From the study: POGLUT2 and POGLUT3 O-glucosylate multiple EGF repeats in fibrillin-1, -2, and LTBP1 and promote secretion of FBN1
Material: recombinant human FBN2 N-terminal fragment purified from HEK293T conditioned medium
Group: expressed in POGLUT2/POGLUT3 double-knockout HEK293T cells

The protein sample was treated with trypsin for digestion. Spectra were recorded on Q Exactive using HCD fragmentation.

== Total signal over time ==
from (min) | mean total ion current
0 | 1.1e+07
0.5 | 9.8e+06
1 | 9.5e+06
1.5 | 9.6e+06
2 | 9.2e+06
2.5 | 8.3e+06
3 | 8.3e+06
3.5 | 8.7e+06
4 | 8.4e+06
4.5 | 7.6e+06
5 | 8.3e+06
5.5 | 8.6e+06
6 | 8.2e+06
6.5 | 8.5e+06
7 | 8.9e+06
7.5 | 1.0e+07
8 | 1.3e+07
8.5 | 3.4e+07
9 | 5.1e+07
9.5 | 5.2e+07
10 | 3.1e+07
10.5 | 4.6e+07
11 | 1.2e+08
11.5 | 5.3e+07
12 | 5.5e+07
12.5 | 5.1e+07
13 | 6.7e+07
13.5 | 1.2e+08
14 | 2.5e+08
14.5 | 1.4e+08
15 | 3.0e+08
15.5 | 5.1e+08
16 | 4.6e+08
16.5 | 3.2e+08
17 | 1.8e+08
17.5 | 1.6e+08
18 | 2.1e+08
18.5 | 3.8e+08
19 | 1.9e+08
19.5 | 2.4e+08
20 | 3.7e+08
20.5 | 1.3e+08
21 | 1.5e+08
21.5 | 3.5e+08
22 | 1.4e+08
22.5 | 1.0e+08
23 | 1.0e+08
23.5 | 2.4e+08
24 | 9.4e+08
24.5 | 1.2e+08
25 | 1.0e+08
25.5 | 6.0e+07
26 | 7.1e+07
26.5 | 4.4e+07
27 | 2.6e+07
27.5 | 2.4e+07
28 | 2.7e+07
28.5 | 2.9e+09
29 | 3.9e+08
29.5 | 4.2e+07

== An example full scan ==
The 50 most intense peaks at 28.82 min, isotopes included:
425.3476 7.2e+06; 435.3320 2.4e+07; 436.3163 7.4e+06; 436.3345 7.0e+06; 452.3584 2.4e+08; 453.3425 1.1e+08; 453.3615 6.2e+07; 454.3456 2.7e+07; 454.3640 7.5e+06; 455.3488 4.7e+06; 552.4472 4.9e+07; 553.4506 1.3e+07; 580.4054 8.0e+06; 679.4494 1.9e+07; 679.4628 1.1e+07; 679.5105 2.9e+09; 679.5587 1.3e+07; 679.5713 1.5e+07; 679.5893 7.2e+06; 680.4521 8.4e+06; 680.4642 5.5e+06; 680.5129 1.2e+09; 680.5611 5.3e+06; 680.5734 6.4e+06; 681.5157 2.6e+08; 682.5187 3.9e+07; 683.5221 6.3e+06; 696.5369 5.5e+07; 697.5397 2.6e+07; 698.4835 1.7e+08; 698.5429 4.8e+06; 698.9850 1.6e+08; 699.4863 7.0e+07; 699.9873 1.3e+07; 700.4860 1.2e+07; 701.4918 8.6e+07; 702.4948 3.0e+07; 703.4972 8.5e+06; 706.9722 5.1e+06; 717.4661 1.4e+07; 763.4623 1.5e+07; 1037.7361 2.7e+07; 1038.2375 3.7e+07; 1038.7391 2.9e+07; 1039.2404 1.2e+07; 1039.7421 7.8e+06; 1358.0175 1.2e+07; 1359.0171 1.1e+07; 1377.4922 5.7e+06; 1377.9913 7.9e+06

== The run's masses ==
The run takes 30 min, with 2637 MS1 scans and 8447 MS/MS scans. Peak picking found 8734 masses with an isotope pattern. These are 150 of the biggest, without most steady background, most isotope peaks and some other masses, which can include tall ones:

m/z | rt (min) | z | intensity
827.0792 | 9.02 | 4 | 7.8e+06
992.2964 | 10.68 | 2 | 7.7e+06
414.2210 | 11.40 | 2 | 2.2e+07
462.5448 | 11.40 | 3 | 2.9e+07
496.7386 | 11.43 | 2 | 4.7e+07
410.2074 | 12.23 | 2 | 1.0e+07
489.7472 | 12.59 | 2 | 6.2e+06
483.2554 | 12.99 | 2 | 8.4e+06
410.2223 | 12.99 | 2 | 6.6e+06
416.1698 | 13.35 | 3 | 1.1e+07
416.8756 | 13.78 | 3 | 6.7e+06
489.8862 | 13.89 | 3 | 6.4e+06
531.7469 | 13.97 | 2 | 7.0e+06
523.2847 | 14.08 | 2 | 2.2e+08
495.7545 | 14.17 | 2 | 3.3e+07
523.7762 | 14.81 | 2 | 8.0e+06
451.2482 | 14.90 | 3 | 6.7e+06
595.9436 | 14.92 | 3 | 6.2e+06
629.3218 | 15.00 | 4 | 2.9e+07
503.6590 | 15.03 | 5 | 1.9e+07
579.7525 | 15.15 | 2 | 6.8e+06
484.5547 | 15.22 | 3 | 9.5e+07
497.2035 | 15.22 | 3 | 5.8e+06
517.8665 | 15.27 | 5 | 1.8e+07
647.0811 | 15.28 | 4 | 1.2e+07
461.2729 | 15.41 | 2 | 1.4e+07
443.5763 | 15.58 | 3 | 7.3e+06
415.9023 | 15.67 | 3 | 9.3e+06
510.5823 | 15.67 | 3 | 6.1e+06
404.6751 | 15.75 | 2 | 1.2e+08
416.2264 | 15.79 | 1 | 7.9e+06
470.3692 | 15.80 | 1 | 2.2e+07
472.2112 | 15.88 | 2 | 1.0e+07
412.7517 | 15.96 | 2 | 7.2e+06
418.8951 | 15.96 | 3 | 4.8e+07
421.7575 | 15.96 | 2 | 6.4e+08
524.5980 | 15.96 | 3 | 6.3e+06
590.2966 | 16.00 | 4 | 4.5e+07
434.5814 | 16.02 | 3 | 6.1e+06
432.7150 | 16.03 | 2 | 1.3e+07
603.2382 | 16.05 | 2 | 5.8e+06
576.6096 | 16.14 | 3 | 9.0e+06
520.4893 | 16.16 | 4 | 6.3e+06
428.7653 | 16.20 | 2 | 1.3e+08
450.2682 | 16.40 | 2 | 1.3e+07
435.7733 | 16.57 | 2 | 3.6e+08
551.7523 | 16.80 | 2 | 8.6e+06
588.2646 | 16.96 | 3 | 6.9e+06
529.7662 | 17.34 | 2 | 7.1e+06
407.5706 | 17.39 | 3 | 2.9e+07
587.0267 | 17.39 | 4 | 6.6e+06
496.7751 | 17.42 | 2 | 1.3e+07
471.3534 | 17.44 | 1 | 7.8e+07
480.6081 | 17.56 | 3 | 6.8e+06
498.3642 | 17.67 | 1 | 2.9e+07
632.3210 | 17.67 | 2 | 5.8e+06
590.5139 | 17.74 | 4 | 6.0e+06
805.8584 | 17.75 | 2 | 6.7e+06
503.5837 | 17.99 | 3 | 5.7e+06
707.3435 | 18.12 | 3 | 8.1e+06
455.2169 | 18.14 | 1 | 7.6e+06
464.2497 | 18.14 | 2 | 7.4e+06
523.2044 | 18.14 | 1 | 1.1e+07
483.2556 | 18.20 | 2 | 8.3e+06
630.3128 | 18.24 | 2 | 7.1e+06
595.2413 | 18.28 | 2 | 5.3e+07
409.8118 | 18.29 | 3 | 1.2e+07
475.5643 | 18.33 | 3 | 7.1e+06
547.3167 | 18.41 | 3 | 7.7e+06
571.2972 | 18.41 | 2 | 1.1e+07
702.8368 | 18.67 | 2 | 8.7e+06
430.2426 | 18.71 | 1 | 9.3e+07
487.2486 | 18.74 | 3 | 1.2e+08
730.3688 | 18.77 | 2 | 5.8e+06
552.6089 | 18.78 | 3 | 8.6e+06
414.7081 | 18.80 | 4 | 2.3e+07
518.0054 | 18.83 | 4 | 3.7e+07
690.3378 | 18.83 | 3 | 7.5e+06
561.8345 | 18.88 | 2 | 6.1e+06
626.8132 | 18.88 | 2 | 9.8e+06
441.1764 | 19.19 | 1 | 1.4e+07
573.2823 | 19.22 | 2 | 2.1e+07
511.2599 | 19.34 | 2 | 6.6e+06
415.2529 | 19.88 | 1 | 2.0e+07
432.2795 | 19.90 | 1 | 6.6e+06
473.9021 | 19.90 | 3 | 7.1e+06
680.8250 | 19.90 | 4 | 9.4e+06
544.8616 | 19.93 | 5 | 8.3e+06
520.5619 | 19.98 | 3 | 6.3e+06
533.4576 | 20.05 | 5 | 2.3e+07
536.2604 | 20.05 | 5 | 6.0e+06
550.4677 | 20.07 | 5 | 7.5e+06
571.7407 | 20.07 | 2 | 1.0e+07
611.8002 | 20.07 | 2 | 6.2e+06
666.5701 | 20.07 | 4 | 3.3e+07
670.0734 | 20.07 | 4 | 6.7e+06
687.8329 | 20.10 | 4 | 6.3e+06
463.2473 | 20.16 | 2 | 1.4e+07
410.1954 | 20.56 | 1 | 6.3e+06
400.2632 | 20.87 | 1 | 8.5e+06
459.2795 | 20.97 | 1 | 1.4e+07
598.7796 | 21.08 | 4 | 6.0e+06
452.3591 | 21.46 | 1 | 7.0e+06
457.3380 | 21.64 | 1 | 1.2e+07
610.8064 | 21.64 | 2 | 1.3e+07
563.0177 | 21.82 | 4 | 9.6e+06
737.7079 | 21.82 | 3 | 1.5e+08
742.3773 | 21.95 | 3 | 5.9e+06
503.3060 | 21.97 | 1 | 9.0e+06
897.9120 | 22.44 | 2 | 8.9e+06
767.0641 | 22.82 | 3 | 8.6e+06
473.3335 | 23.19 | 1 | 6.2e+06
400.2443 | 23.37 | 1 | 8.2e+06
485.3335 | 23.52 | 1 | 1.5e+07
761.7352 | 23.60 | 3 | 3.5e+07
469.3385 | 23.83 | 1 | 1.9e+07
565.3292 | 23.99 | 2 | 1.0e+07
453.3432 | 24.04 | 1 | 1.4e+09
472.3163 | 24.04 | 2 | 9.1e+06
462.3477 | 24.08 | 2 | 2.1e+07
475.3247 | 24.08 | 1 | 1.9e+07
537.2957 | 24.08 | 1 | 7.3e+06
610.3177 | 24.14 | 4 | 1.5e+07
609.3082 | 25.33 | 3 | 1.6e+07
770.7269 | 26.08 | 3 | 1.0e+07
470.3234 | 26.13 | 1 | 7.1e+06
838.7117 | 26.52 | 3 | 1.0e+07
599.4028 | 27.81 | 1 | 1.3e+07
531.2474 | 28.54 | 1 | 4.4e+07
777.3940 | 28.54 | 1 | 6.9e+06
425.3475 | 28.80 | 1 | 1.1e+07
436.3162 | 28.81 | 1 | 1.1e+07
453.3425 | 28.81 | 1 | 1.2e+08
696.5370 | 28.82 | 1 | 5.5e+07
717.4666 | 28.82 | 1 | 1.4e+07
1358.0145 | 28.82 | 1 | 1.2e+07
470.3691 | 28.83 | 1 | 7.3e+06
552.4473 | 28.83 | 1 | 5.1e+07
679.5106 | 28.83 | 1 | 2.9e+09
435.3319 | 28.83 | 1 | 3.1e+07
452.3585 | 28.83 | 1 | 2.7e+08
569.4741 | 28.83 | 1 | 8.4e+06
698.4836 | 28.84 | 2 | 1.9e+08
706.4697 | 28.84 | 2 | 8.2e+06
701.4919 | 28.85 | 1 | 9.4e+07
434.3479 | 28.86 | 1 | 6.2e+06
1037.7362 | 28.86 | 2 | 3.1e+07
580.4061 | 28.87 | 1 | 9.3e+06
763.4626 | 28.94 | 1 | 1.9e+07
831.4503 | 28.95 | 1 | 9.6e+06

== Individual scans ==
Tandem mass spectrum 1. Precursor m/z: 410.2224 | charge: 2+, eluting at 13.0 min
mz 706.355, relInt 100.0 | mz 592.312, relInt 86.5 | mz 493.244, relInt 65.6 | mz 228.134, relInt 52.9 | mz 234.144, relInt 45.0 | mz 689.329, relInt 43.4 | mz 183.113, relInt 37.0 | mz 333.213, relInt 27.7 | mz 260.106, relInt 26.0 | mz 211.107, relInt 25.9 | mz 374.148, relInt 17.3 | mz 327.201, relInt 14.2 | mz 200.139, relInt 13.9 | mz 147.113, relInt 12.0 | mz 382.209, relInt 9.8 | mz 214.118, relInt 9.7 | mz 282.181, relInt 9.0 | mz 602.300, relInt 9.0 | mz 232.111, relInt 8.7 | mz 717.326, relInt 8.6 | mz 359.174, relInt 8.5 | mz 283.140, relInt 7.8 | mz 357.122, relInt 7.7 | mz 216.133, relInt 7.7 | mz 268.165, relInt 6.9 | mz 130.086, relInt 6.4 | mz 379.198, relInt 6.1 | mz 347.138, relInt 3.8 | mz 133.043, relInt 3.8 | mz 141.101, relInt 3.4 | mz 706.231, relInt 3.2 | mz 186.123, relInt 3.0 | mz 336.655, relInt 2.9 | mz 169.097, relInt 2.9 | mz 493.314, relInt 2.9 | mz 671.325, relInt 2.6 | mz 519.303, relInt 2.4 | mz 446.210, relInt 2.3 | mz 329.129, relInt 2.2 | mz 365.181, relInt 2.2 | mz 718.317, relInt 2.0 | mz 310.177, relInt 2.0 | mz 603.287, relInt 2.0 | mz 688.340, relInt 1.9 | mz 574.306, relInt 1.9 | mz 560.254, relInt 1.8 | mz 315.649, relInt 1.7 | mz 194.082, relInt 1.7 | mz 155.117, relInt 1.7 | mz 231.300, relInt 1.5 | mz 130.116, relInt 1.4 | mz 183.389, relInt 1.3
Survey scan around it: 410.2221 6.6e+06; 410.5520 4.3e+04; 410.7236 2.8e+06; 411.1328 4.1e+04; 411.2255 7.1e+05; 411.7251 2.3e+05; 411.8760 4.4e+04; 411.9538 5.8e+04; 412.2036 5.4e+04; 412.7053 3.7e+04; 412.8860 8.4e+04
Fragment ions: 130.086: y1-NH3; 133.043: imm(C(cam)); 147.113: y1; 186.123: internal NV-CO; 200.139: a2; 211.107: b2-NH3; 214.118: internal NV; 216.133: y2-H2O; 228.134: b2; 232.111: internal VC(+57.02)-CO; 234.144: y2; 260.106: internal VC(+57.02); 310.177: b3-NH3; 327.201: b3; 329.129: internal C(+57.02)VS-H2O; 333.213: y3; 347.138: internal C(+57.02)VS; 359.174: internal VC(+57.02)V; 374.148: internal NVC(+57.02); 493.244: y4; 574.306: y5-H2O; 592.312: y5; 688.340: y6-H2O; 689.329: y6-NH3; 706.355: y6
Candidate: LNVC(+57.02)VSK
Confidence: 0.99
Source protein: Heterogeneous nuclear ribonucleoprotein L (HNRNPL, P14866) (or a close relative)

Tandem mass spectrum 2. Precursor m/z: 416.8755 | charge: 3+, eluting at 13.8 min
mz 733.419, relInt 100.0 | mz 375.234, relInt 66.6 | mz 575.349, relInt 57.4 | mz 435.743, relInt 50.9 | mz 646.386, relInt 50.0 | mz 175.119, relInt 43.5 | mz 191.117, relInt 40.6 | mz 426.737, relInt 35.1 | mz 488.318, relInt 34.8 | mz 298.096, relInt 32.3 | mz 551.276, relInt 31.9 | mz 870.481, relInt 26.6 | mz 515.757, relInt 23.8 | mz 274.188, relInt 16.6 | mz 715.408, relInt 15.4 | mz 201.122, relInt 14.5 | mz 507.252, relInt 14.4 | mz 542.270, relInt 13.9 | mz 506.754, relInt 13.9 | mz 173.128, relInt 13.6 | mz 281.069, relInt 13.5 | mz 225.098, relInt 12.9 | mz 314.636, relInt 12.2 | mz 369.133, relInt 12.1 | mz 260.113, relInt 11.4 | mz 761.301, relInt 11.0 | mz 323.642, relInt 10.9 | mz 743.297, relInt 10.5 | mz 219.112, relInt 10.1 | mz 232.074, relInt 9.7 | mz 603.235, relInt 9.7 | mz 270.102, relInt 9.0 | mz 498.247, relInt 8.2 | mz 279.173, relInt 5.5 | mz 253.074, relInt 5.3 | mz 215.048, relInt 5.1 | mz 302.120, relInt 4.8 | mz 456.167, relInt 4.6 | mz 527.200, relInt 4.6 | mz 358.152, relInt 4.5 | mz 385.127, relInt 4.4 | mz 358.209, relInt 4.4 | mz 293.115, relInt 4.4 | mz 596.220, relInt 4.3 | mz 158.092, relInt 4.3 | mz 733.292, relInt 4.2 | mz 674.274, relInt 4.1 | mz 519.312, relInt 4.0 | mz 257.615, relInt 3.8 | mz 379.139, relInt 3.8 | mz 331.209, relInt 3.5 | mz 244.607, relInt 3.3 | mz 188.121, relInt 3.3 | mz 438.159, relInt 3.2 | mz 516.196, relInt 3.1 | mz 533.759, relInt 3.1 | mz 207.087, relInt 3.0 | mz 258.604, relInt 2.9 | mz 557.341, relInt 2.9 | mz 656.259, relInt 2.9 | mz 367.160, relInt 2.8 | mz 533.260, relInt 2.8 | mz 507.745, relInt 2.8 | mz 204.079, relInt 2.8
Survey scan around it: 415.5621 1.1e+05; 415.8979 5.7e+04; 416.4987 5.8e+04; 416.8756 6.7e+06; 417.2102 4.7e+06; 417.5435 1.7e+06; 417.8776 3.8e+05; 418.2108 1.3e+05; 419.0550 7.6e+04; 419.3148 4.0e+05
Fragment ions: 158.092: y1-NH3; 173.128: internal SL-CO; 175.119: y1; 188.121: y3^2; 191.117: a2; 201.122: internal SL; 204.079: internal AC(+57.02)-CO; 207.087: internal HS-H2O; 219.112: b2; 225.098: internal HS; 232.074: internal AC(+57.02); 258.604: b4^2; 270.102: internal C(+57.02)H-CO; 274.188: y2; 279.173: y5-H2O^2; 293.115: b5-H2O^2; 298.096: internal C(+57.02)H; 302.120: b5^2; 358.209: y3-NH3; 369.133: internal AC(+57.02)H; 375.234: y3; 379.139: b3; 385.127: internal C(+57.02)HS; 426.737: y8-H2O^2; 435.743: y8^2; 456.167: internal AC(+57.02)HS; 488.318: y4; 506.754: y9-H2O^2; 507.252: y9-H2O^2 iso1; 515.757: y9^2; 542.270: y10-H2O^2; 551.276: y10^2; 557.341: y5-H2O; 575.349: y5; 603.235: b5; 646.386: y6; 656.259: b6-H2O; 674.274: b6; 715.408: y7-H2O; 733.419: y7; 743.297: b7-H2O; 761.301: b7; 870.481: y8
Candidate: FAC(+57.02)HSASLTVR
Confidence: 0.99
Source protein: Non-POU domain-containing octamer-binding protein (NONO, Q15233)

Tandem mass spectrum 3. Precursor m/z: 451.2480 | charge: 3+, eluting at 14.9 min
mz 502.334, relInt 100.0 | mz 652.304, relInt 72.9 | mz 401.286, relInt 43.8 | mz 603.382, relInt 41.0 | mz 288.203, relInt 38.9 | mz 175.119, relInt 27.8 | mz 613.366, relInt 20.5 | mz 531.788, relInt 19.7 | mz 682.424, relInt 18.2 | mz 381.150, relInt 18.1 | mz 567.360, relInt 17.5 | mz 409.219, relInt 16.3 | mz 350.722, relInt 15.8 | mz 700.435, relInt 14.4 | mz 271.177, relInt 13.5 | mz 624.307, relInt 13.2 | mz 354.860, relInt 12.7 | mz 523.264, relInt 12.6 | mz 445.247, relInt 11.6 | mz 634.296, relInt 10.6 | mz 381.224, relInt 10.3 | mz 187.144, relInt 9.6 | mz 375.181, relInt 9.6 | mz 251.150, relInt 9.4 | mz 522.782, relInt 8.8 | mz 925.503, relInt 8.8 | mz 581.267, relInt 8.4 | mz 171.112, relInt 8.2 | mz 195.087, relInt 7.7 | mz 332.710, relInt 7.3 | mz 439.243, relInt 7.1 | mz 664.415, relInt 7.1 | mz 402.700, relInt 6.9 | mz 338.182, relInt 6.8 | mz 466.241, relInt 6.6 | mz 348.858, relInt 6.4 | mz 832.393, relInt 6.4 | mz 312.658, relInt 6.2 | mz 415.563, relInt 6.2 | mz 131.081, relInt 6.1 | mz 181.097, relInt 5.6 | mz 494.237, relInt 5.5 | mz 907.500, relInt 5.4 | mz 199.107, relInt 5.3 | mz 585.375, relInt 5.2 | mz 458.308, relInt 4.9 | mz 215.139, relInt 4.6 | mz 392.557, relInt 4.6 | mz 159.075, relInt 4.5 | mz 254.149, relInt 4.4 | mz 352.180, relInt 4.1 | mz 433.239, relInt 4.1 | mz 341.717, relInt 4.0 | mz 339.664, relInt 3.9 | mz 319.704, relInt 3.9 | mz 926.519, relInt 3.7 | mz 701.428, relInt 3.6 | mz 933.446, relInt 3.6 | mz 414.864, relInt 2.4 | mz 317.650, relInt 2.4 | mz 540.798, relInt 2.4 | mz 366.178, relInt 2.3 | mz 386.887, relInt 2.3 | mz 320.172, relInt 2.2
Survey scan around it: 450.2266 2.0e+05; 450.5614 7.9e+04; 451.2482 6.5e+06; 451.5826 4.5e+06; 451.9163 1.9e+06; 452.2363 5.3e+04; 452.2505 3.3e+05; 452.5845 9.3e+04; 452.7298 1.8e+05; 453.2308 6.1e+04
Fragment ions: 131.081: a2; 159.075: b2; 171.112: internal PT-CO; 175.119: y1; 181.097: internal PT-H2O; 187.144: internal TI-CO; 195.087: internal HG; 199.107: internal PT; 215.139: internal TI; 251.150: internal LH; 254.149: b3-H2O; 271.177: y2-NH3; 288.203: y2; 317.650: b7-H2O^2; 320.172: internal SLH-H2O; 338.182: internal SLH; 341.717: y6-H2O^2; 350.722: y6^2; 366.178: b8-H2O^2; 375.181: b8^2; 381.150: internal HGGE; 381.224: a4; 401.286: y3; 409.219: b4; 445.247: precursor-H2O^3; 466.241: b5; 502.334: y4; 523.264: b6; 531.788: y10-H2O^2; 540.798: y10^2; 585.375: y5-H2O; 603.382: y5; 624.307: a7; 634.296: b7-H2O; 652.304: b7; 682.424: y6-H2O; 700.435: y6; 832.393: b9-H2O; 925.503: y9-H2O; 933.446: b10-H2O
Candidate: ASLHGGEPTTIIR
Confidence: 0.99
Source protein: Nidogen-1 (NID1, P14543)

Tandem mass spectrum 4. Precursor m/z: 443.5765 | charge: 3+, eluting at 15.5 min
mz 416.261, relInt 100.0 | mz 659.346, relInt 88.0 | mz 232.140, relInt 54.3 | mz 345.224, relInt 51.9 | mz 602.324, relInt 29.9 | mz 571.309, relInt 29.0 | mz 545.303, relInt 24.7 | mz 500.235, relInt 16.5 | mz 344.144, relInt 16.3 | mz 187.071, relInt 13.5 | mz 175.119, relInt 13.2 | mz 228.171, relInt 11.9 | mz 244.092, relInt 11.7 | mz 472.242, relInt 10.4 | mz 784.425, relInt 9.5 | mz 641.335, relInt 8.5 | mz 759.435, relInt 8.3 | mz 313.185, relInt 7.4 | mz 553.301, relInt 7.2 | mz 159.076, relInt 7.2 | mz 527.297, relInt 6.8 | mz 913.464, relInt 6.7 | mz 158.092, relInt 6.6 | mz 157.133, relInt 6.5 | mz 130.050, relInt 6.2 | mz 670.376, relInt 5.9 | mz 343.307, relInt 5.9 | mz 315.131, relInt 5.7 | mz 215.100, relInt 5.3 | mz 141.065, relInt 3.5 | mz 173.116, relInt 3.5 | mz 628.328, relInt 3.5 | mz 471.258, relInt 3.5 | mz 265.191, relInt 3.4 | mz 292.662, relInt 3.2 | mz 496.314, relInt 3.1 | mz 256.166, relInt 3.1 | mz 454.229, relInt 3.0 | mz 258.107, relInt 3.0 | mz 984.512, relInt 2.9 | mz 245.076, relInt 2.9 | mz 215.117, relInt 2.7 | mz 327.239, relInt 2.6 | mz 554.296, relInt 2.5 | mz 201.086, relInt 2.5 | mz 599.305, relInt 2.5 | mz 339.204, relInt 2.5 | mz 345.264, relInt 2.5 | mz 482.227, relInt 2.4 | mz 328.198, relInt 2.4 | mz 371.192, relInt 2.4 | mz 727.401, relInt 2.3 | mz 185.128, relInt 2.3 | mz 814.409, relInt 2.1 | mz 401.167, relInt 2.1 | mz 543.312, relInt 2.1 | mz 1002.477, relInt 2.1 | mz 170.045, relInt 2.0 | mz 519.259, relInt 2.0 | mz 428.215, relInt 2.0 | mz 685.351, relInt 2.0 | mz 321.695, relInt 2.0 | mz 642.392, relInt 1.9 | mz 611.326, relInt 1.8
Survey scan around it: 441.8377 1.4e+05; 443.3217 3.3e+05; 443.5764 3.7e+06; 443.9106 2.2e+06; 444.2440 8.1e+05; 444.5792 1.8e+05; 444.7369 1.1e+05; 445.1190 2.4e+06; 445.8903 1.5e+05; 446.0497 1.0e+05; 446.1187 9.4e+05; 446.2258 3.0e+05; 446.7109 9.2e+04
Fragment ions: 157.133: internal AL-CO; 158.092: y1-NH3; 159.076: internal GE-CO; 173.116: y3^2; 175.119: y1; 185.128: internal AL; 187.071: internal GE; 201.086: internal EA; 215.117: y2-NH3; 228.171: b2; 232.140: y2; 244.092: internal GGE; 245.076: internal DE; 258.107: internal GEA; 292.662: y6-H2O^2; 315.131: internal GGEA; 327.239: b3; 328.198: y3-NH3; 344.144: internal VDE; 345.224: y3; 371.192: internal GEAL; 401.167: internal DEVG; 416.261: y4; 472.242: internal KVDE; 527.297: y5-H2O; 543.312: a5; 545.303: y5; 553.301: b5-H2O; 571.309: b5; 602.324: y6; 641.335: y7-H2O; 659.346: y7; 670.376: b6; 727.401: b7; 784.425: b8; 913.464: b9; 1002.477: y10
Candidate: VKVDEVGGEALGR
Confidence: 0.99
Source protein: Hemoglobin subunit beta (HBB, P02070, Bos taurus) (or a close relative), a common contaminant

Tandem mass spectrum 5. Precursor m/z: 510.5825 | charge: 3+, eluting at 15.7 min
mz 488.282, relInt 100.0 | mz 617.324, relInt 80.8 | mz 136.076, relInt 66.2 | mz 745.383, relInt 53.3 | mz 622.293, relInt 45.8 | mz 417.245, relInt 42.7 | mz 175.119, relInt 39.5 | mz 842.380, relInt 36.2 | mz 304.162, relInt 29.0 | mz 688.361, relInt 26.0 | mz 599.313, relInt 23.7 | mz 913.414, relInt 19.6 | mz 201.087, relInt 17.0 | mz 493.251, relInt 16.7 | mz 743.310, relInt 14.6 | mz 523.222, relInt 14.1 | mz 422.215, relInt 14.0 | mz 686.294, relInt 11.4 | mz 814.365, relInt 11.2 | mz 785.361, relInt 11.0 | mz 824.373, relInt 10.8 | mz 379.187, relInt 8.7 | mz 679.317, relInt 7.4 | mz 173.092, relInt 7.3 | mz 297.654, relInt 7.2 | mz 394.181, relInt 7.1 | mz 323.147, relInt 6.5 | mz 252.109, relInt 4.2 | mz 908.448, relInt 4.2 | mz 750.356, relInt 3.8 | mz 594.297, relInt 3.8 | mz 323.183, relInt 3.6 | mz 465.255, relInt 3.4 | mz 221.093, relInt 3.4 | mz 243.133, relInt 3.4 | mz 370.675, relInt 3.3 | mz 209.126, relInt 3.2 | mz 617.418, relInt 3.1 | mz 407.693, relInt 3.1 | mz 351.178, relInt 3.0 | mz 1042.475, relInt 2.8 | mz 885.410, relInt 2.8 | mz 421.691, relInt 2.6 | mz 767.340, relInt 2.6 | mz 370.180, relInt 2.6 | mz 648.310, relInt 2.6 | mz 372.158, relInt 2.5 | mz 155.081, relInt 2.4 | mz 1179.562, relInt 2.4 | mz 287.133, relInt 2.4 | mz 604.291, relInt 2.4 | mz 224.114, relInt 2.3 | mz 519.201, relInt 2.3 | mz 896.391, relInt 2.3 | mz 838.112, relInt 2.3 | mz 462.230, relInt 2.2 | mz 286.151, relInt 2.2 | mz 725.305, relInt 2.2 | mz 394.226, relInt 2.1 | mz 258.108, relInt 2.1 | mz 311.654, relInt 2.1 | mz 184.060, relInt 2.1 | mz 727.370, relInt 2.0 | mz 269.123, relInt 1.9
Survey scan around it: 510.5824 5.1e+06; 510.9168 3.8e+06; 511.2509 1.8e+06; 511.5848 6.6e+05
Fragment ions: 136.076: imm(Y); 173.092: internal AE-CO; 175.119: y1; 201.087: internal AE; 209.126: y3^2; 221.093: internal YG; 243.133: internal LE; 252.109: internal GGH; 258.108: internal GAE; 286.151: y2-H2O; 287.133: y2-NH3; 304.162: y2; 311.654: b7^2; 323.147: internal GGHA; 323.183: a4; 351.178: b4; 417.245: y3; 421.691: b9^2; 422.215: b5; 465.255: a6; 488.282: y4; 493.251: b6; 594.297: a7; 599.313: y5-H2O; 617.324: y5; 622.293: b7; 688.361: y6; 727.370: y7-H2O; 745.383: y7; 767.340: b8-H2O; 785.361: b8; 824.373: b9-H2O; 842.380: b9; 908.448: y8; 913.414: b10; 1179.562: y11
Candidate: VGGHAAEYGAEALER
Confidence: 0.99
Source protein: Hemoglobin subunit alpha (HBA, P01966, Bos taurus) (or a close relative), a common contaminant

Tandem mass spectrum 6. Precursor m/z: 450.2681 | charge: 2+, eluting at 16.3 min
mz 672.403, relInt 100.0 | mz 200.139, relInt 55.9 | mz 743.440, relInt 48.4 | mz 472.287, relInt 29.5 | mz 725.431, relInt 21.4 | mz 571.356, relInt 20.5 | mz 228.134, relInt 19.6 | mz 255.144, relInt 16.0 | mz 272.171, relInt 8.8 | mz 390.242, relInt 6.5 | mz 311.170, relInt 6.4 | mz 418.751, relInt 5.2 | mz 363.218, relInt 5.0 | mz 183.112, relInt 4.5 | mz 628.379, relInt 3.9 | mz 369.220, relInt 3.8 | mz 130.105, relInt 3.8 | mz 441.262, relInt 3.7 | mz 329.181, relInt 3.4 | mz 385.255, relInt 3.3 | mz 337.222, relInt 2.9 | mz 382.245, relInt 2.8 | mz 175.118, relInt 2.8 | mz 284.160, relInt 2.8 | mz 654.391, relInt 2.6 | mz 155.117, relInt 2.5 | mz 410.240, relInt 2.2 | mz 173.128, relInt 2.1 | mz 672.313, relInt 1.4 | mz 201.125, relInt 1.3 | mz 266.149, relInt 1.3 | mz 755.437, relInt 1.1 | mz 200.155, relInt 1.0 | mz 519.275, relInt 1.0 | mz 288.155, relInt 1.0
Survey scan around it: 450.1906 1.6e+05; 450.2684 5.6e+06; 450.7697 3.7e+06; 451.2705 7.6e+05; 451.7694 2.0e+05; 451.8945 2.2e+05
Fragment ions: 173.128: internal TV-CO; 175.118: y1; 183.112: internal TV-H2O; 200.139: a2; 201.125: internal TV; 228.134: b2; 255.144: y2-NH3; 272.171: y2; 288.155: internal TVS; 311.170: b3-H2O; 329.181: b3; 363.218: y7-H2O^2; 385.255: y3; 410.240: b4-H2O; 441.262: precursor-H2O^2; 472.287: y4; 571.356: y5; 654.391: y6-H2O; 672.403: y6; 743.440: y7
Candidate: (+57.02)-VATVSLPR
Confidence: 0.85
Source protein: Trypsin (P00761, Sus scrofa), a common contaminant

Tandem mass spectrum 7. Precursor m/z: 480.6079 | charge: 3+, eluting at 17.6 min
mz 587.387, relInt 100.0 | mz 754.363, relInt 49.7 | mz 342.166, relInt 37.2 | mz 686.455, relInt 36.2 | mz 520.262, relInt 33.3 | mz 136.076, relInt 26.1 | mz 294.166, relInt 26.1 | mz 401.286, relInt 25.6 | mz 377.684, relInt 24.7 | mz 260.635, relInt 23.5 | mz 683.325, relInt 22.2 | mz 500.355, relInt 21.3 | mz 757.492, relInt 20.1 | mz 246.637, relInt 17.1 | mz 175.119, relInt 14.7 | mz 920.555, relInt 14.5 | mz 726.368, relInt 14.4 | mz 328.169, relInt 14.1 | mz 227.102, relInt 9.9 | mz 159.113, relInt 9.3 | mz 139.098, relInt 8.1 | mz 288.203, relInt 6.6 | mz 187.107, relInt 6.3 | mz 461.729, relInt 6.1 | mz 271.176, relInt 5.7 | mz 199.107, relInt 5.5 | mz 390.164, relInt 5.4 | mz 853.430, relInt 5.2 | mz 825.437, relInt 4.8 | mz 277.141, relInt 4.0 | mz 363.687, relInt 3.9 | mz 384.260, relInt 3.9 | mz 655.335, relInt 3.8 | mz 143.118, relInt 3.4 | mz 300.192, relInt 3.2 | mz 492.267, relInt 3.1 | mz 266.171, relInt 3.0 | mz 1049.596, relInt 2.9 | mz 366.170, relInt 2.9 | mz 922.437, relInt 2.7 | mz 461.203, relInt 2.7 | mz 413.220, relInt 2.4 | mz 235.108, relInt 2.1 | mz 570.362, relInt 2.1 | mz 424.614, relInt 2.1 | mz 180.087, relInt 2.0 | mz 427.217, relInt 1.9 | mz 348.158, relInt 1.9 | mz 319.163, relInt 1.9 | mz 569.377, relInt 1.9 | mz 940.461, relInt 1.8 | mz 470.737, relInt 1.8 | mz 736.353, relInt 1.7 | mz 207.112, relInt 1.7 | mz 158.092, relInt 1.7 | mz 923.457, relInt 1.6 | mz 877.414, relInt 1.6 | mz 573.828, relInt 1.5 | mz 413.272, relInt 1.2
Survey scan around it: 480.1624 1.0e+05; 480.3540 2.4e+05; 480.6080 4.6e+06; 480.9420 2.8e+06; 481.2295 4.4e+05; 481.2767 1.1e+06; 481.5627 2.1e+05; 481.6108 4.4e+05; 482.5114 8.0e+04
Fragment ions: 136.076: imm(Y); 158.092: y1-NH3; 175.119: y1; 187.107: b3-H2O^2; 199.107: internal PE-CO; 207.112: internal YA-CO; 227.102: internal PE; 235.108: internal YA; 260.635: b4^2; 266.171: a2; 271.176: y2-NH3; 277.141: b2-NH3; 288.203: y2; 294.166: b2; 300.192: internal SVL; 342.166: b5^2; 377.684: b6^2; 384.260: y3-NH3; 390.164: internal PEY; 401.286: y3; 413.272: internal SVLL; 427.217: b7^2; 461.203: internal PEYA; 461.729: b8-H2O^2; 470.737: b8^2; 492.267: a4; 500.355: y4; 520.262: b4; 569.377: y5-H2O; 570.362: y5-NH3; 573.828: y10^2; 587.387: y5; 683.325: b5; 686.455: y6; 726.368: a6; 736.353: b6-H2O; 754.363: b6; 757.492: y7; 825.437: a7; 853.430: b7; 920.555: y8; 940.461: b8; 1049.596: y9
Candidate: RHPEYAVSVLLR
Confidence: 0.99
Source protein: Albumin (ALB, P02769, Bos taurus), a common contaminant

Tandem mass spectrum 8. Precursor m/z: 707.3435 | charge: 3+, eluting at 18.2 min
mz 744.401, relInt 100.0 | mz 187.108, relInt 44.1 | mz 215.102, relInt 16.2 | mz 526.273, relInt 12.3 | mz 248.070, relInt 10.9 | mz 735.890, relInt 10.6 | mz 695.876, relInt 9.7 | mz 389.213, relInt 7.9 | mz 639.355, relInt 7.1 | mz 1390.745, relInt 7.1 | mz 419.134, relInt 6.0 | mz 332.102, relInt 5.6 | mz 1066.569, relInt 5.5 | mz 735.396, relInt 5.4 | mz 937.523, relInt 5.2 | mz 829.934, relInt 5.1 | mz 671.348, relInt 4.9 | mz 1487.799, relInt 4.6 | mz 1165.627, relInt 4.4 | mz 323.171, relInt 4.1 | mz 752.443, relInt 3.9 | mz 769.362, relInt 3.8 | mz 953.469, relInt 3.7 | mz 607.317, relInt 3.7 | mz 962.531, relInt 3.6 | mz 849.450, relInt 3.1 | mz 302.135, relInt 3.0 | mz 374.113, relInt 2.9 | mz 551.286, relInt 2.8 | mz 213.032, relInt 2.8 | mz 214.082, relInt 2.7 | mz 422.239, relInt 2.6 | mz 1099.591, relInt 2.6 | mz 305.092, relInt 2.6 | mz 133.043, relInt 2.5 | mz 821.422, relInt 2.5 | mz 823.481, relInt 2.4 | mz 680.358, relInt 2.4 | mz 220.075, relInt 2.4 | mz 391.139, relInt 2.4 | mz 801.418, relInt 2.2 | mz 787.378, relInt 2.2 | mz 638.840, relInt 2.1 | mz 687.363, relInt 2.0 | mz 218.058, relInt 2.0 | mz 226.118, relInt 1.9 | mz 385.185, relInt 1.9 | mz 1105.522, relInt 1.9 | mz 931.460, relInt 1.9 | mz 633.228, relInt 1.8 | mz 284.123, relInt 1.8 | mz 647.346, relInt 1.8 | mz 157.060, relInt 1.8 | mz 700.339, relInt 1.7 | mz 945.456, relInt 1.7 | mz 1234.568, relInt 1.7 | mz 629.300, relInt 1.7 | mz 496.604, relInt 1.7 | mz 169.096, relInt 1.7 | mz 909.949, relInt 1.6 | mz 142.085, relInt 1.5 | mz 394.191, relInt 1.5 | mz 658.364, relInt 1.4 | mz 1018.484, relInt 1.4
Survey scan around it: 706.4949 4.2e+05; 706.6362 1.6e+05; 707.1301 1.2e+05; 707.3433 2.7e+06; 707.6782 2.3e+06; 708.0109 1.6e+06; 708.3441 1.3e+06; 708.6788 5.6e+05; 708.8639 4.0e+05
Fragment ions: 187.108: y2-NH3; 385.185: b8-H2O^2; 394.191: b8^2; 629.300: b6; 658.364: y6; 700.339: b7; 769.362: b8-H2O; 787.378: b8; 931.460: y9; 1018.484: y10; 1105.522: y11; 1234.568: y12
Candidate: HTFSGVASVESSSGEAFHVGK
Confidence: 0.90
Source protein: Alpha-2-HS-glycoprotein (AHSG, P12763, Bos taurus), a common contaminant

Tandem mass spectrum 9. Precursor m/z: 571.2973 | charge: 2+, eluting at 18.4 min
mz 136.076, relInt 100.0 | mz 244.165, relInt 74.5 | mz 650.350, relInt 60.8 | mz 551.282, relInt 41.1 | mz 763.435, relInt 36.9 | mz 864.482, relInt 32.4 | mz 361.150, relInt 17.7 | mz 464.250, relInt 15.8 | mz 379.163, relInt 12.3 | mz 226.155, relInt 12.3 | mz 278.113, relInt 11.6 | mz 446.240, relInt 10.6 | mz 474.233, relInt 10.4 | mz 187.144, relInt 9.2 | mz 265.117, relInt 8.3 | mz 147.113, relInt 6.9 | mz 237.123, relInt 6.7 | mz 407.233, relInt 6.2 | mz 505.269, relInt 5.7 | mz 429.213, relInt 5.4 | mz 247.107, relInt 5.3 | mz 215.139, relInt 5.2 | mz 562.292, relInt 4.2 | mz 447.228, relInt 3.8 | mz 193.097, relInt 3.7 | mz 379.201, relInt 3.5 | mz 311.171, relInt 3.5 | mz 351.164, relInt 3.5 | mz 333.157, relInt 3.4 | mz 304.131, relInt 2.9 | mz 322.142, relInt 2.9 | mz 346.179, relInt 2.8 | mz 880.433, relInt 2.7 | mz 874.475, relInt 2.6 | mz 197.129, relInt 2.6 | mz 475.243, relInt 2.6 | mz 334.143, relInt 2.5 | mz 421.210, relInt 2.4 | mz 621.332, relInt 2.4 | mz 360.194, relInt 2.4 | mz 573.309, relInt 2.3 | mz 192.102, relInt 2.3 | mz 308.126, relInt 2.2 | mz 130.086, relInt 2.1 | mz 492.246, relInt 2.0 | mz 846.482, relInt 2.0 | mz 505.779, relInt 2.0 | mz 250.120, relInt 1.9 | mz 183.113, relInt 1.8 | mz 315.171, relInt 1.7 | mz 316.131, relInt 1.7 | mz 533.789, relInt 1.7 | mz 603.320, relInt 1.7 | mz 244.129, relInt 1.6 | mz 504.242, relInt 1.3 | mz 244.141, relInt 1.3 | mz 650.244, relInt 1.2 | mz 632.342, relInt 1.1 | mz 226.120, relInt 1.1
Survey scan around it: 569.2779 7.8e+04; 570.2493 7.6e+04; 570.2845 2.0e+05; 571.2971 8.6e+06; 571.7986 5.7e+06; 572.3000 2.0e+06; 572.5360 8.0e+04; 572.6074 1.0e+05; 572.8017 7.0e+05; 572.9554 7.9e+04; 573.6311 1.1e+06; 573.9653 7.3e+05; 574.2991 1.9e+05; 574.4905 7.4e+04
Fragment ions: 130.086: y1-NH3; 136.076: imm(Y); 147.113: y1; 187.144: internal TL-CO; 197.129: internal TL-H2O; 215.139: internal TL; 226.120: internal VSG-H2O; 226.155: y2-H2O; 237.123: internal YT-CO; 244.129: internal VSG; 244.165: y2; 247.107: internal YT-H2O; 250.120: a3; 265.117: internal YT; 278.113: b3; 304.131: internal GYT-H2O; 308.126: internal SGY; 322.142: internal GYT; 351.164: a4; 361.150: b4-H2O; 379.163: b4; 407.233: y3; 446.240: y4-H2O; 447.228: y4-NH3; 464.250: y4; 474.233: b5-H2O; 492.246: b5; 505.269: y9-H2O^2; 551.282: y5; 562.292: precursor-H2O^2; 573.309: b6-H2O; 632.342: y6-H2O; 650.350: y6; 763.435: y7; 864.482: y8
Candidate: GGYTLVSGYPK
Confidence: 0.99
Source protein: Hemopexin (HPX, P02790)

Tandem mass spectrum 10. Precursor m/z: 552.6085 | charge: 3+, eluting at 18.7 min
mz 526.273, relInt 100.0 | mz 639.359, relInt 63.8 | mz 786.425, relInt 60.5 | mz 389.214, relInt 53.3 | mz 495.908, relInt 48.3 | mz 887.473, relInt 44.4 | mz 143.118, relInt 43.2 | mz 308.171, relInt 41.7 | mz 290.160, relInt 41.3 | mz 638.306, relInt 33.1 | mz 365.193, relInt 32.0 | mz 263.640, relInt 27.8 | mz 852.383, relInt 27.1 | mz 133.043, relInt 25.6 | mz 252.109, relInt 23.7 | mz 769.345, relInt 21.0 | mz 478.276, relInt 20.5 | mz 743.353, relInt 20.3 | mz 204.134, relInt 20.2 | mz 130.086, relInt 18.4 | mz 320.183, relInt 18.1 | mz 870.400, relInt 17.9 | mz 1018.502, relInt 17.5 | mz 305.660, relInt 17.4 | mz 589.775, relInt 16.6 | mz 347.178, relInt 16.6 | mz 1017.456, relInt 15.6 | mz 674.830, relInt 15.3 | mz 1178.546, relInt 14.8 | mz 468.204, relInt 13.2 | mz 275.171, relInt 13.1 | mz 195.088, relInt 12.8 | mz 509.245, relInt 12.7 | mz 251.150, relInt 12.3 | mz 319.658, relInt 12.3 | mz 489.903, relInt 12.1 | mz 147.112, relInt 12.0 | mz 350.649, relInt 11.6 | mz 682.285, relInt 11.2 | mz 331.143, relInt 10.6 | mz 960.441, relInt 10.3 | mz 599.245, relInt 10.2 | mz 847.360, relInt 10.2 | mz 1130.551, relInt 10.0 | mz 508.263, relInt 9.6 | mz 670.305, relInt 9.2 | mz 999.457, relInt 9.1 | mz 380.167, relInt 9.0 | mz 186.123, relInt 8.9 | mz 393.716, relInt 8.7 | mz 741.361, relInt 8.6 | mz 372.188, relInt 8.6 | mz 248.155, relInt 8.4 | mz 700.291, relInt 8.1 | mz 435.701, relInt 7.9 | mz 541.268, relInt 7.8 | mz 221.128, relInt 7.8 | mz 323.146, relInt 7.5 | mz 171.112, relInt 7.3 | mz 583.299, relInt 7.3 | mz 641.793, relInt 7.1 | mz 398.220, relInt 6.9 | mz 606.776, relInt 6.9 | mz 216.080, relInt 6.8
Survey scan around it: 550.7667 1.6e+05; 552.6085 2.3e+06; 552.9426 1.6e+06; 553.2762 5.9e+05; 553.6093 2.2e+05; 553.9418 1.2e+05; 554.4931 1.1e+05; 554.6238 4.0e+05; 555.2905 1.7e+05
Fragment ions: 130.086: y1-NH3; 133.043: imm(C(cam)); 143.118: a2; 147.112: y1; 171.112: b2; 186.123: y2-H2O; 195.088: internal HG; 204.134: y2; 251.150: internal LH; 252.109: internal HN; 263.640: y5^2; 275.171: y3; 290.160: b3-H2O; 308.171: b3; 319.658: b6^2; 320.183: y6^2; 323.146: internal HNA; 331.143: internal GIC(+57.02); 347.178: b4-H2O; 365.193: b4; 372.188: y4-NH3; 380.167: internal HNAG; 389.214: y4; 393.716: y7^2; 398.220: internal FLH; 435.701: b8^2; 468.204: internal HGIC(+57.02); 478.276: b5; 495.908: y13^3; 526.273: y5; 589.775: y10^2; 638.306: b6; 639.359: y6; 674.830: y12^2; 743.353: y13^2; 769.345: b7; 786.425: y7; 852.383: b8-H2O; 870.400: b8; 887.473: y8; 999.457: b9-H2O; 1017.456: b9; 1018.502: y9; 1130.551: b10; 1178.546: y10
Candidate: GLHGIC(+57.02)MTFLHNAGK
Confidence: 0.99
Source protein: Stanniocalcin-2 (STC2, O76061)

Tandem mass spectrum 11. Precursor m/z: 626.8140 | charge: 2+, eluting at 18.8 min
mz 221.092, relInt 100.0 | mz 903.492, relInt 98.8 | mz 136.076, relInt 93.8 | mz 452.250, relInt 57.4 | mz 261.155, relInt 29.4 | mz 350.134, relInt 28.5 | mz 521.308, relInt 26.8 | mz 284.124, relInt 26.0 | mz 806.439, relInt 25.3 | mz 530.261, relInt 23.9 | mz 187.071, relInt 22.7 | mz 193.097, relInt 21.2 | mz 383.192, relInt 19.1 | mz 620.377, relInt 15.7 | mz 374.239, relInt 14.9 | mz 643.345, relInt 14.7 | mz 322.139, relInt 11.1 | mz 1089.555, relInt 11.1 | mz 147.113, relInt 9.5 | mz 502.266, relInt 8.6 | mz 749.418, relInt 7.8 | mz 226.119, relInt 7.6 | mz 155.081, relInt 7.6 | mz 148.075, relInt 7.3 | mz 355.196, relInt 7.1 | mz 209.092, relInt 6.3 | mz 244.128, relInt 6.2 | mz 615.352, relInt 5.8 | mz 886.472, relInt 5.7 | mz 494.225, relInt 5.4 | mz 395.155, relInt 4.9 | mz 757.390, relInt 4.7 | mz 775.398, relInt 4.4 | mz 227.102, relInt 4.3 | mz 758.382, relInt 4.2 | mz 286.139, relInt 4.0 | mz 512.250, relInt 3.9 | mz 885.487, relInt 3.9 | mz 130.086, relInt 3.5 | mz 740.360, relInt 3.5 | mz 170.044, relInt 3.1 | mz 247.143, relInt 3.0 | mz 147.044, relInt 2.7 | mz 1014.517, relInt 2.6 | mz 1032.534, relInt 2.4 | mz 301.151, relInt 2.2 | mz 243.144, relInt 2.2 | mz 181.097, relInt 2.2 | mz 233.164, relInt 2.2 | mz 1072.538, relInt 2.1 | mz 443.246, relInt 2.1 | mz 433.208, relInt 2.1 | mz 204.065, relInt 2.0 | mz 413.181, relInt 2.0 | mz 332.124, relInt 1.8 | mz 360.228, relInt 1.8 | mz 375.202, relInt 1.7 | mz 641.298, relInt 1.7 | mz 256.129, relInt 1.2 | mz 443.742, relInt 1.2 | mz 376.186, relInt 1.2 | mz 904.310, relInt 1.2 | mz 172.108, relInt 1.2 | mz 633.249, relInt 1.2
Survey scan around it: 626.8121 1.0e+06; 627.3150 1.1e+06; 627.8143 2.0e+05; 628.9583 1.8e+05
Fragment ions: 130.086: y1-NH3; 136.076: imm(Y); 147.113: y1; 155.081: internal PG; 187.071: internal GE; 193.097: a2; 209.092: internal EP-H2O; 221.092: b2; 227.102: internal EP; 243.144: y2-H2O; 244.128: y2-NH3; 247.143: internal VF; 261.155: y2; 284.124: internal GEP; 286.139: internal GEV; 322.139: a3; 332.124: b3-H2O; 350.134: b3; 360.228: internal VFI; 374.239: y3; 375.202: internal FIN; 376.186: internal EVF; 383.192: internal PGEV; 433.208: internal GEVF; 443.246: y8-H2O^2; 452.250: y8^2; 521.308: y4; 530.261: internal PGEVF; 620.377: y5; 633.249: b6; 643.345: internal PGEVFI; 749.418: y6; 806.439: y7; 885.487: y8-H2O; 886.472: y8-NH3; 903.492: y8; 1014.517: y9-H2O; 1032.534: y9; 1072.538: y10-NH3; 1089.555: y10
Candidate: YGEPGEVFINK
Confidence: 0.99
Source protein: Splicing factor, proline- and glutamine-rich (SFPQ, P23246)

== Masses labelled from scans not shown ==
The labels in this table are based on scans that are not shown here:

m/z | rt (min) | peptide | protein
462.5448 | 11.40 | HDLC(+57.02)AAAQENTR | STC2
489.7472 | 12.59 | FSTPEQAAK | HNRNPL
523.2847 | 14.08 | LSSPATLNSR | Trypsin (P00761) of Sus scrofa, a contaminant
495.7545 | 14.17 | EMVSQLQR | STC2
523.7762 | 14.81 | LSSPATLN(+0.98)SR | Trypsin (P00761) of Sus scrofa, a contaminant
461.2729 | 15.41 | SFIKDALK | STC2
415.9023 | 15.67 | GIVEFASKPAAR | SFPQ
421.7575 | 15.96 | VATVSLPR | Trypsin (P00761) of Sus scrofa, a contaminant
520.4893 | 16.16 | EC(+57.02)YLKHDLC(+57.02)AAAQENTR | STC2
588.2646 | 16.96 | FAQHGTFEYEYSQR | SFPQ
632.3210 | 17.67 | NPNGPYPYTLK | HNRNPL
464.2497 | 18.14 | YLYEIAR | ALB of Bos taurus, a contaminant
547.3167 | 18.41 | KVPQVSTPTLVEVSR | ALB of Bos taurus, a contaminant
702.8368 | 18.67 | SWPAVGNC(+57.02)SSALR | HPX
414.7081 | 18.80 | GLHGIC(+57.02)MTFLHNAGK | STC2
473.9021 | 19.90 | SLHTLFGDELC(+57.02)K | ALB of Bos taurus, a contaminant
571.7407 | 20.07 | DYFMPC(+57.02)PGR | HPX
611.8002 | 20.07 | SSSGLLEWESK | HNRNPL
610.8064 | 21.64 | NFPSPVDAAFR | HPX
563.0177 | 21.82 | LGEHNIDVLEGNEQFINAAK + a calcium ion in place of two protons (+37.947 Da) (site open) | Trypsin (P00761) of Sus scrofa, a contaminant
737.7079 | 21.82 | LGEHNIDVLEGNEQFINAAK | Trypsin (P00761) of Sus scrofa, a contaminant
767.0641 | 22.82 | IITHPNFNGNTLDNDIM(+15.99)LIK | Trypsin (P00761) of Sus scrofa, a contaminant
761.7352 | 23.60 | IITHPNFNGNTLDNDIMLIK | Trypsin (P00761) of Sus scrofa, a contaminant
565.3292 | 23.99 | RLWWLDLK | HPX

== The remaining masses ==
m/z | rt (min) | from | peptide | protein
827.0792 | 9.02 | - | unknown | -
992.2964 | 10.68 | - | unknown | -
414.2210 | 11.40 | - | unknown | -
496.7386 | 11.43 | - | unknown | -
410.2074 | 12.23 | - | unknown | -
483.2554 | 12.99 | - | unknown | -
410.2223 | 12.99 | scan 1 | LNVC(+57.02)VSK | HNRNPL (or a close relative)
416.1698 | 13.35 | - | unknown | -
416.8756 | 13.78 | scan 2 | FAC(+57.02)HSASLTVR | NONO
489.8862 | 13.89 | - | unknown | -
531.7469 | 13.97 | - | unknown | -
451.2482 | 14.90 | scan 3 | ASLHGGEPTTIIR | NID1
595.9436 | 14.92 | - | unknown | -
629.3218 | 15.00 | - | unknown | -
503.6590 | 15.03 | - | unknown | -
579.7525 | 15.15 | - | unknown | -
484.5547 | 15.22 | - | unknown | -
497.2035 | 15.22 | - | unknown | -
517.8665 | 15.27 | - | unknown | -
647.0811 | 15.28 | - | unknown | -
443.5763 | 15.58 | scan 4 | VKVDEVGGEALGR | HBB of Bos taurus (or a close relative), a contaminant
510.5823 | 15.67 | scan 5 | VGGHAAEYGAEALER | HBA of Bos taurus (or a close relative), a contaminant
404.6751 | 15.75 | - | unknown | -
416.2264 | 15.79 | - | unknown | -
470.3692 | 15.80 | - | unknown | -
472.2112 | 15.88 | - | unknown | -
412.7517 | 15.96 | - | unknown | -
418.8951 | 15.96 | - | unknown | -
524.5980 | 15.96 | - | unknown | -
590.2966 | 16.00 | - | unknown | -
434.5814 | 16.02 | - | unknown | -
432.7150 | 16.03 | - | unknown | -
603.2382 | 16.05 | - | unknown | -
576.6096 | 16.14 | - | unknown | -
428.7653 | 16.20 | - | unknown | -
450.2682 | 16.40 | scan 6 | (+57.02)-VATVSLPR | Trypsin (P00761) of Sus scrofa, a contaminant
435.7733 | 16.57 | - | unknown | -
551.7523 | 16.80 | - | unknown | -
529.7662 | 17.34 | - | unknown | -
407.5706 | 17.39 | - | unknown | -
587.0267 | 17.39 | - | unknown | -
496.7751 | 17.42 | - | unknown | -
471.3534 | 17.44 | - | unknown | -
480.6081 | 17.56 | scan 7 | RHPEYAVSVLLR | ALB of Bos taurus, a contaminant
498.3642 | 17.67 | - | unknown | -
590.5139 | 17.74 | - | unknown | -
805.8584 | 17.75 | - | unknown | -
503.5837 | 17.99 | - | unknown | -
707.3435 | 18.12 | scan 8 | HTFSGVASVESSSGEAFHVGK | AHSG of Bos taurus, a contaminant
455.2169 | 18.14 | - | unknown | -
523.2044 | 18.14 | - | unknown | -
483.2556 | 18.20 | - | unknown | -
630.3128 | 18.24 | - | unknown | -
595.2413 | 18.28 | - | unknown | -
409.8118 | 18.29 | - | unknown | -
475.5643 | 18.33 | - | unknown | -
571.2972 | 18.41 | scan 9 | GGYTLVSGYPK | HPX
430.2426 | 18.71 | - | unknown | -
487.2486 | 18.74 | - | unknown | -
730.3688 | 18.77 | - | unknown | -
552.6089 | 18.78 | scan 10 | GLHGIC(+57.02)MTFLHNAGK | STC2
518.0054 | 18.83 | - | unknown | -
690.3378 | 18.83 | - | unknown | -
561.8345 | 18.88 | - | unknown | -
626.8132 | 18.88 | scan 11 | YGEPGEVFINK | SFPQ
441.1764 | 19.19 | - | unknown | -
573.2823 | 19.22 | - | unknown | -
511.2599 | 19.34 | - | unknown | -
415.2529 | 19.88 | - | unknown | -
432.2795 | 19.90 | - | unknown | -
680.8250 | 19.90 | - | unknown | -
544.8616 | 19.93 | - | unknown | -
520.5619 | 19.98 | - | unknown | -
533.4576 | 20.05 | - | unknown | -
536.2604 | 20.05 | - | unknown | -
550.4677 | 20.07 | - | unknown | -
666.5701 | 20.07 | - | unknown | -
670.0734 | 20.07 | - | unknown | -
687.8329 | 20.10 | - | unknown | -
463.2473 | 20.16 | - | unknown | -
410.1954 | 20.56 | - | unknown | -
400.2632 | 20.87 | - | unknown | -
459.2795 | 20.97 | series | likely an ethoxylated polymer, in a series with steps of C2H4O | -
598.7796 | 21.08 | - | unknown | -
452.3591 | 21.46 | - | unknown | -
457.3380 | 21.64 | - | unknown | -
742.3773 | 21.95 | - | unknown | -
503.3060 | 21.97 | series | likely an ethoxylated polymer, in a series with steps of C2H4O | -
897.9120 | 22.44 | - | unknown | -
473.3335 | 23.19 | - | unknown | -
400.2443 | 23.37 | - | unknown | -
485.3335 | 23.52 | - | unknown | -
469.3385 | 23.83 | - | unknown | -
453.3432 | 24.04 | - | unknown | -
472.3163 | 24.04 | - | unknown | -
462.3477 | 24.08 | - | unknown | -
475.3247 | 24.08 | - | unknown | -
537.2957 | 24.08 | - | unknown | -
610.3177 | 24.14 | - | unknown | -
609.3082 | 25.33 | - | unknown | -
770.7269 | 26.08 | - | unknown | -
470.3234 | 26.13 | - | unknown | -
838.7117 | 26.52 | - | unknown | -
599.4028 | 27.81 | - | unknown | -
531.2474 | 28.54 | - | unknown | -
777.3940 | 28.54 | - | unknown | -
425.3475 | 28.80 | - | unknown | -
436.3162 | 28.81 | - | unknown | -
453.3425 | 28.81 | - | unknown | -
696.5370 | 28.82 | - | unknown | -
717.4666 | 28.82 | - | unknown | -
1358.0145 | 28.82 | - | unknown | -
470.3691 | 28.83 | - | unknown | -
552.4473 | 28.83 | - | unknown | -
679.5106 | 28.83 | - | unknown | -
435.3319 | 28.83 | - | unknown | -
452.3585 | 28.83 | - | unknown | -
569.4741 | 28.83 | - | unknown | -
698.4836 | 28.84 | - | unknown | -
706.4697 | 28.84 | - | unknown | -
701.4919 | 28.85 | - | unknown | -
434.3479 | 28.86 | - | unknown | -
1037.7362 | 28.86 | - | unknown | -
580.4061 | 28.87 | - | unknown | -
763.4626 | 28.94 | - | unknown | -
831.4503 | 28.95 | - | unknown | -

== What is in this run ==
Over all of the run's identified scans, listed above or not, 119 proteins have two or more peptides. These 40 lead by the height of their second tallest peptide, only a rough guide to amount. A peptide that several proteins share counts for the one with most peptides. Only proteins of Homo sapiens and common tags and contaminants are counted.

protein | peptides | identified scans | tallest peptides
Trypsin (P00761, Sus scrofa), a common contaminant | 10 | 87 | 6.4e+08 2.2e+08 1.7e+08
Stanniocalcin-2 (STC2, O76061) | 11 | 78 | 3.3e+07 2.9e+07 2.3e+07
Hemopexin (HPX, P02790) | 24 | 110 | 1.3e+07 1.1e+07 1.0e+07
Splicing factor, proline- and glutamine-rich (SFPQ, P23246) | 30 | 93 | 1.5e+07 9.8e+06 9.3e+06
Albumin (ALB, P02769, Bos taurus), a common contaminant | 38 | 103 | 7.7e+06 7.6e+06 7.4e+06
Heterogeneous nuclear ribonucleoprotein L (HNRNPL, P14866) | 21 | 83 | 1.1e+07 6.6e+06 6.2e+06
Non-POU domain-containing octamer-binding protein (NONO, Q15233) | 13 | 35 | 6.7e+06 5.6e+06 3.1e+06
Alpha-2-macroglobulin (A2M, Q7SIH1, Bos taurus), a common contaminant | 47 | 118 | 5.3e+06 5.1e+06 4.7e+06
Nidogen-1 (NID1, P14543) | 45 | 101 | 6.7e+06 4.9e+06 4.9e+06
Hemoglobin subunit beta (HBB, P02070, Bos taurus), a common contaminant | 10 | 25 | 7.3e+06 4.6e+06 4.1e+06
Hemoglobin subunit alpha (HBA, P01966, Bos taurus), a common contaminant | 7 | 22 | 6.1e+06 3.5e+06 2.8e+06
Fibrillin-2 (FBN2, P35556) | 40 | 89 | 3.5e+06 3.4e+06 3.2e+06
Actin, cytoplasmic 1 (ACTB, P60709) | 13 | 34 | 3.3e+06 3.1e+06 3.0e+06
Haptoglobin (HP, P00738) | 5 | 13 | 3.3e+06 3.1e+06 3.1e+06
Splicing factor 3A subunit 1 (SF3A1, Q15459) | 22 | 41 | 4.6e+06 3.0e+06 1.7e+06
Legumain (LGMN, Q99538) | 10 | 18 | 3.4e+06 2.9e+06 2.1e+06
Calsyntenin-1 (CLSTN1, O94985) | 22 | 44 | 3.2e+06 2.7e+06 2.4e+06
Complement C3 (C3, Q2UVX4, Bos taurus), a common contaminant | 31 | 46 | 4.0e+06 2.6e+06 1.8e+06
Cystathionine gamma-lyase (CTH, P32929) | 17 | 32 | 2.4e+06 2.4e+06 2.3e+06
Elongation factor 1-alpha 1 (EEF1A1, P68104) (or a close relative) | 9 | 15 | 3.2e+06 2.3e+06 2.1e+06
Apolipoprotein A-I (APOA1, P15497, Bos taurus), a common contaminant | 13 | 21 | 2.0e+06 1.8e+06 1.7e+06
T-complex protein 1 subunit epsilon (CCT5, P48643) | 16 | 26 | 2.0e+06 1.7e+06 1.6e+06
Calsyntenin-3 (CLSTN3, Q9BQT9) | 13 | 26 | 2.0e+06 1.7e+06 1.4e+06
Fibrillin-1 (FBN1, P35555) (or a close relative) | 3 | 6 | 2.0e+06 1.7e+06 4.5e+05
T-complex protein 1 subunit gamma (CCT3, P49368) | 19 | 30 | 1.6e+06 1.6e+06 1.4e+06
T-complex protein 1 subunit theta (CCT8, P50990) | 18 | 28 | 1.9e+06 1.6e+06 1.5e+06
ATP-dependent RNA helicase DHX15 (DHX15, O43143) | 20 | 27 | 2.4e+06 1.6e+06 1.3e+06
Inter-alpha-trypsin inhibitor heavy chain H4 (ITIH4, Q3T052, Bos taurus), a common contaminant | 16 | 24 | 1.8e+06 1.6e+06 1.5e+06
Splicing factor 1 (SF1, Q15637) | 10 | 19 | 2.2e+06 1.6e+06 1.4e+06
T-complex protein 1 subunit beta (CCT2, P78371) | 19 | 26 | 2.5e+06 1.5e+06 1.5e+06
Splicing factor 3A subunit 3 (SF3A3, Q12874) | 10 | 17 | 2.1e+06 1.5e+06 9.6e+05
Alpha-1-antiproteinase (SERPINA1, P34955, Bos taurus), a common contaminant | 11 | 14 | 2.0e+06 1.5e+06 1.4e+06
Serotransferrin (TF, P02787) | 14 | 20 | 1.4e+06 1.4e+06 8.3e+05
T-complex protein 1 subunit zeta (CCT6A, P40227) | 10 | 15 | 1.5e+06 1.4e+06 1.4e+06
Angiomotin (AMOT, Q4VCS5) | 20 | 28 | 1.7e+06 1.3e+06 9.5e+05
T-complex protein 1 subunit delta (CCT4, P50991) | 14 | 22 | 1.5e+06 1.3e+06 1.1e+06
Cystathionine beta-synthase (CBS, P35520) | 12 | 20 | 1.5e+06 1.3e+06 1.2e+06
Tubulin alpha-1A chain (TUBA1A, Q71U36) (or a close relative) | 10 | 14 | 1.7e+06 1.3e+06 7.0e+05
Nucleobindin-1 (NUCB1, Q02818) | 11 | 19 | 1.8e+06 1.2e+06 1.0e+06
Protein kinase C-binding protein NELL2 (NELL2, Q99435) | 12 | 18 | 1.3e+06 1.2e+06 1.1e+06